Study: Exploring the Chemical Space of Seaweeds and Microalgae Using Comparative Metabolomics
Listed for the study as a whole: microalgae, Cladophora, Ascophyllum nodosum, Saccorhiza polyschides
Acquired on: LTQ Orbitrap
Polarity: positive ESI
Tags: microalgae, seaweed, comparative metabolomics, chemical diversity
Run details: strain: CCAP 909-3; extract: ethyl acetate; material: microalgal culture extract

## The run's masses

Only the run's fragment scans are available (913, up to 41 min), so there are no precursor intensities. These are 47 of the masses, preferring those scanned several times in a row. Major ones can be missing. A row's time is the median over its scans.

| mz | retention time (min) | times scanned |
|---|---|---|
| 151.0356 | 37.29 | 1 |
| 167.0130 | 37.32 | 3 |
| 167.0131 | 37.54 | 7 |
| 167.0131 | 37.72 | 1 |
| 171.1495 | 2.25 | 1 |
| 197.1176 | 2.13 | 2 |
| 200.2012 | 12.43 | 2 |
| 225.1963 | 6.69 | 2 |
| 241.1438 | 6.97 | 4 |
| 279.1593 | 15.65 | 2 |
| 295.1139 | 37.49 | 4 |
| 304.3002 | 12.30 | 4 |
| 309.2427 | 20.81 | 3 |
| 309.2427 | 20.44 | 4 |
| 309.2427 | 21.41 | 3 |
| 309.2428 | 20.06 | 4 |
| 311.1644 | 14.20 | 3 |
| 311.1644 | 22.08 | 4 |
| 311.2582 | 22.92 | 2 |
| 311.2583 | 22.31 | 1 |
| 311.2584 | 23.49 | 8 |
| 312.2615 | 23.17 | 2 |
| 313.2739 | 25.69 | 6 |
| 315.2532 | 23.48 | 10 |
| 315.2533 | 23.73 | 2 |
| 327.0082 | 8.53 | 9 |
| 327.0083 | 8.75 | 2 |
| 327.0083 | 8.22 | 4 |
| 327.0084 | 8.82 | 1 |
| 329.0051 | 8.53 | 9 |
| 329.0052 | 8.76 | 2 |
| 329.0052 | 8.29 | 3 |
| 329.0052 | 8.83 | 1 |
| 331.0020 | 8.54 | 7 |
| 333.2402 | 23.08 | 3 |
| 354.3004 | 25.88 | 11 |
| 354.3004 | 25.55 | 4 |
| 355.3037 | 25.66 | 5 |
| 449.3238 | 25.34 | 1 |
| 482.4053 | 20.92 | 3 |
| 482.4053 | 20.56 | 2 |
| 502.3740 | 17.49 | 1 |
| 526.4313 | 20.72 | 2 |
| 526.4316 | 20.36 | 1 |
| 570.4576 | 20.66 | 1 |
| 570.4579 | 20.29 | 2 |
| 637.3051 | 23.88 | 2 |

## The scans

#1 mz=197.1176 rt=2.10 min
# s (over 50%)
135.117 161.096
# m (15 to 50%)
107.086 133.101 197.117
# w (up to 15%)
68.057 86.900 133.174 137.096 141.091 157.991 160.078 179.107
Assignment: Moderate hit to Loliolide, C1C(O)CC2(C)OC(=O)C=C2C1(C)C; C11H16O3 as [M+H]+. The formula is firmer than the structure.
Assigned peaks: 107.086 = C8H11+ (C3H6O3 lost); 133.101 = C10H13+ (CH2O2 + H2O lost); 135.117 = C10H15+ (CH2O3 lost); 137.096 = C9H13O+ (C2H4O2 lost); 161.096 = C11H13O+ (2 H2O lost); 179.107 = C11H15O2+ (H2O lost); 197.117 = C11H17O3+ precursor

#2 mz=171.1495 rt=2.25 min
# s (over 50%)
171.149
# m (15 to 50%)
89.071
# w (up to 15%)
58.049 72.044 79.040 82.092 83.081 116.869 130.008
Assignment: Likely formula C9H18N2O ([M+H]+, ion C9H19N2O+).

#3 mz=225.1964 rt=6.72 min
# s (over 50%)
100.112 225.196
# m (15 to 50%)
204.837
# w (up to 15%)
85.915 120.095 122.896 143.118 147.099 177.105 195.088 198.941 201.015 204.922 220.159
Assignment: Likely Dicyclohexylurea, O=C(NC1CCCCC1)NC1CCCCC1 (C13H24N2O, [M+H]+).

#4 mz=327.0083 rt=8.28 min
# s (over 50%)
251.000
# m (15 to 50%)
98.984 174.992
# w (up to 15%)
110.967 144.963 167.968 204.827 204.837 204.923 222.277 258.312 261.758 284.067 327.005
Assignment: Likely formula C9H18Cl3O4P ([M+H]+, ion C9H19Cl3O4P+). This scan alone may not settle the call.
Possible structures for C9H18Cl3O4P [M+H]+ (probability): Tris(1-chloro-2-propyl)phosphate, CC(CCl)OP(=O)(OC(C)CCl)OC(C)CCl 0.32; Tris(2-chloropropyl) phosphate, CC(Cl)COP(=O)(OCC(C)Cl)OCC(C)Cl 0.04; 1-chloropropan-2-yl bis(3-chloropropyl) phosphate, CC(CCl)OP(=O)(OCCCCl)OCCCCl 0.03; none of these 0.61

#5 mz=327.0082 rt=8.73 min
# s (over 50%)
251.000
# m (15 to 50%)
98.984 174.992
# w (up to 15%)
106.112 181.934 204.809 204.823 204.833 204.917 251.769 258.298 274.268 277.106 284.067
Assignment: Likely formula C9H18Cl3O4P ([M+H]+, ion C9H19Cl3O4P+). Likely class: Organic phosphoric acids and derivatives.

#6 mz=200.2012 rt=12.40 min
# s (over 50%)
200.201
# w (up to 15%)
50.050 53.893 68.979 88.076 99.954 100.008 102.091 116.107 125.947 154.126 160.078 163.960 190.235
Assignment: Likely formula C12H25NO ([M+H]+, ion C12H26NO+).

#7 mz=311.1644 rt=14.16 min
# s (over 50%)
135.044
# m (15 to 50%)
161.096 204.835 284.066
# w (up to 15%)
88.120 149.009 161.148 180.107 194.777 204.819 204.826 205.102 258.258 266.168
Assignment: [M+H]+ of C20H22O3: Avobenzone, COc1ccc(C(=O)CC(=O)c2ccc(C(C)(C)C)cc2)cc1.
Possible structures for C20H22O3 [M+H]+ (probability): Avobenzone, COc1ccc(C(=O)CC(=O)c2ccc(C(C)(C)C)cc2)cc1 0.91; none of these 0.09
Assigned peaks: 135.044 = C8H7O2+ methylenedioxybenzyl or methoxybenzoyl; 161.096 = C11H13O+ from *C(=O)c1ccc(C(C)(C)C)cc1; 205.102 = C16H13+

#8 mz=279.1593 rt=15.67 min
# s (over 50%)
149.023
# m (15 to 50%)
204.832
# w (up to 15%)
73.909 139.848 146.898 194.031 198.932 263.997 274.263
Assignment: Likely formula C16H22O4 ([M+H]+, ion C16H23O4+).
Possible structures for C16H22O4 [M+H]+ (probability): Diisobutyl phthalate, CC(C)COC(=O)c1ccccc1C(=O)OCC(C)C 0.20; Dibutyl phthalate, CCCCOC(=O)c1ccccc1C(=O)OCCCC 0.05; Octyl hydrogen phthalate, CCCCCCCCOC(=O)c1ccccc1C(=O)O 0.05; none of these 0.70
Assigned peaks: 149.023 = C8H5O3+

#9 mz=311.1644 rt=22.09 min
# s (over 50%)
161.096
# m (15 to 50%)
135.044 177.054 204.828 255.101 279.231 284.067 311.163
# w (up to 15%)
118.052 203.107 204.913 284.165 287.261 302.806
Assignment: Tentatively Avobenzone, COc1ccc(C(=O)CC(=O)c2ccc(C(C)(C)C)cc2)cc1 or a related isomer (C20H22O3, [M+H]+). Likely class: Linear 1,3-diarylpropanoids. This scan alone may not settle the call.
Possible structures for C20H22O3 [M+H]+ (probability): Avobenzone, COc1ccc(C(=O)CC(=O)c2ccc(C(C)(C)C)cc2)cc1 0.39; none of these 0.61
Assigned peaks: 135.044 = C8H7O2+; 161.096 = C11H13O+; 177.054 = C10H9O3+; 203.107 = C13H15O2+; 255.101 = C16H15O3+ (C4H8 lost); 311.163 = C20H23O3+ precursor

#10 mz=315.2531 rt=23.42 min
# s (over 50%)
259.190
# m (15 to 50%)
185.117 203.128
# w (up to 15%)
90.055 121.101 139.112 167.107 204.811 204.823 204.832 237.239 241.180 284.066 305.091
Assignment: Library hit: Dibutyl sebacate; C18H34O4; [M+H]+; CCCCOC(=O)CCCCCCCCC(=O)OCCCC. Belongs to Lipids and lipid-like molecules / Fatty Acyls.
Assigned peaks: 121.101 = C9H13+; 139.112 = C9H15O+; 167.107 = C10H15O2+; 185.117 = C10H17O3+; 203.128 = C10H19O4+; 241.180 = C14H25O3+ from *C(=O)CCCCCCCCC(=O)OCCCC; 259.190 = C14H27O4+ from *OC(=O)CCCCCCCCC(=O)OCCCC

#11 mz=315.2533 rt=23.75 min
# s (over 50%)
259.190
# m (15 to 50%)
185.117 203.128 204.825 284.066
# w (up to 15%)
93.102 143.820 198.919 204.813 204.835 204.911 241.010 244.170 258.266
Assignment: Tentatively Dibutyl sebacate, CCCCOC(=O)CCCCCCCCC(=O)OCCCC or a related isomer (C18H34O4, [M+H]+). Likely class: Fatty Acyls.
Possible structures for C18H34O4 [M+H]+ (probability): Dibutyl sebacate, CCCCOC(=O)CCCCCCCCC(=O)OCCCC 0.43; none of these 0.57
Assigned peaks: 185.117 = C10H17O3+; 203.128 = C10H19O4+; 259.190 = C14H27O4+ (C4H8 lost)

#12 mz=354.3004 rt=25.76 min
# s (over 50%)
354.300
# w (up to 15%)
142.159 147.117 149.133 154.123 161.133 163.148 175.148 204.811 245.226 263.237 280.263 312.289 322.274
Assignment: Likely formula C21H39NO3 ([M+H]+, ion C21H40NO3+).
Assigned peaks: 142.159 = C9H20N+; 147.117 = C11H15+; 149.133 = C11H17+; 154.123 = C9H16NO+; 161.133 = C12H17+; 163.148 = C12H19+; 175.148 = C13H19+; 245.226 = C18H29+; 263.237 = C18H31O+ (C3H9NO2 lost); 280.263 = C18H34NO+ (C3H6O2 lost); 312.289 = C19H38NO2+ (C2H2O lost); 322.274 = C20H36NO2+ (CH4O lost); 354.300 = C21H40NO3+ precursor

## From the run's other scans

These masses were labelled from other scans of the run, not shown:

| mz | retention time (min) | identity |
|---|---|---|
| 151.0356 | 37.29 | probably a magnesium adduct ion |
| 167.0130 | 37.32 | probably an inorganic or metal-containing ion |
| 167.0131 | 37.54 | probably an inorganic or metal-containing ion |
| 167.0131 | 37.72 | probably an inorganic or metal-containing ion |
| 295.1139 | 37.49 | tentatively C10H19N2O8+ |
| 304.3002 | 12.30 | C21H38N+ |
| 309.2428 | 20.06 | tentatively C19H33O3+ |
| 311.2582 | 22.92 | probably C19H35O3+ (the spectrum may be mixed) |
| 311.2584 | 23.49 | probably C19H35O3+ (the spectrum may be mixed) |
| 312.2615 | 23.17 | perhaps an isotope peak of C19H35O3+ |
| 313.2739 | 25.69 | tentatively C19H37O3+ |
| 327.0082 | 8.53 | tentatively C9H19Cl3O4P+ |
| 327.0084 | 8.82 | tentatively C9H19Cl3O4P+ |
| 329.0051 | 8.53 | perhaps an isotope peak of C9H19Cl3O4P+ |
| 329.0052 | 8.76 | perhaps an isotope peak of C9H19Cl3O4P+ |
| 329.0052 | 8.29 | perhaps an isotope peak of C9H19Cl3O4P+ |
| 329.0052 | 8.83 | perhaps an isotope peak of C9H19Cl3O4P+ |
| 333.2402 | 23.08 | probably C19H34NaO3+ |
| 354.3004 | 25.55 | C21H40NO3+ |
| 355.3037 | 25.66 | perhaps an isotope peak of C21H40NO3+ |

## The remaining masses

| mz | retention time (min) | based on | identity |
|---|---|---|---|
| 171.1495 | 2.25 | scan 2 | probably C9H18N2O [M+H]+ |
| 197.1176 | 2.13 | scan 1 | tentatively Loliolide or an isomer, C11H16O3 [M+H]+ |
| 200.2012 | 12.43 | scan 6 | probably C12H25NO [M+H]+ |
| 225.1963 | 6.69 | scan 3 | likely Dicyclohexylurea, C13H24N2O [M+H]+, usually a lab contaminant |
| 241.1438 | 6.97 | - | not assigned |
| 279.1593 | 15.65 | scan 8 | probably C16H22O4 [M+H]+ |
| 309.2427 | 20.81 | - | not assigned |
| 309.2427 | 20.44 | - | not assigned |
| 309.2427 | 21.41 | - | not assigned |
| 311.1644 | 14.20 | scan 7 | Avobenzone, C20H22O3 [M+H]+ |
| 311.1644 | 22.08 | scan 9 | tentatively Avobenzone or an isomer, C20H22O3 [M+H]+ |
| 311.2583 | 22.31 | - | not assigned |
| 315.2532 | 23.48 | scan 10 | putatively Dibutyl sebacate, C18H34O4 [M+H]+, usually a lab contaminant |
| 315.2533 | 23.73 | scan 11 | tentatively Dibutyl sebacate or an isomer, C18H34O4 [M+H]+, usually a lab contaminant |
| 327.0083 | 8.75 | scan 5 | probably C9H18Cl3O4P [M+H]+ |
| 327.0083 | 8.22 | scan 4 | probably C9H18Cl3O4P [M+H]+ |
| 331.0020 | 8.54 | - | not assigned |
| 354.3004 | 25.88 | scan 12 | probably C21H39NO3 [M+H]+ |
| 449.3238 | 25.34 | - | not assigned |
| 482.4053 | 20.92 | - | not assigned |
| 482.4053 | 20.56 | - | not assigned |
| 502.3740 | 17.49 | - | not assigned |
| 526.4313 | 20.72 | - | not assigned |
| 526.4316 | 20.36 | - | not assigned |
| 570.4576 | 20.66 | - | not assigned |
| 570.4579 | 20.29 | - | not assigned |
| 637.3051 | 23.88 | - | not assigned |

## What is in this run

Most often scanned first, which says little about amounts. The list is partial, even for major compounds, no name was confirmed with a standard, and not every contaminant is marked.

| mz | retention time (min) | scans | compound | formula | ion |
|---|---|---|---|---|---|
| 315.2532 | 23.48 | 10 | putatively Dibutyl sebacate, usually a lab contaminant | C18H34O4 | [M+H]+ |
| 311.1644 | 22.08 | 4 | tentatively Avobenzone or an isomer | C20H22O3 | [M+H]+ |
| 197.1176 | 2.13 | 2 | tentatively Loliolide or an isomer | C11H16O3 | [M+H]+ |
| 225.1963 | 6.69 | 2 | likely Dicyclohexylurea, usually a lab contaminant | C13H24N2O | [M+H]+ |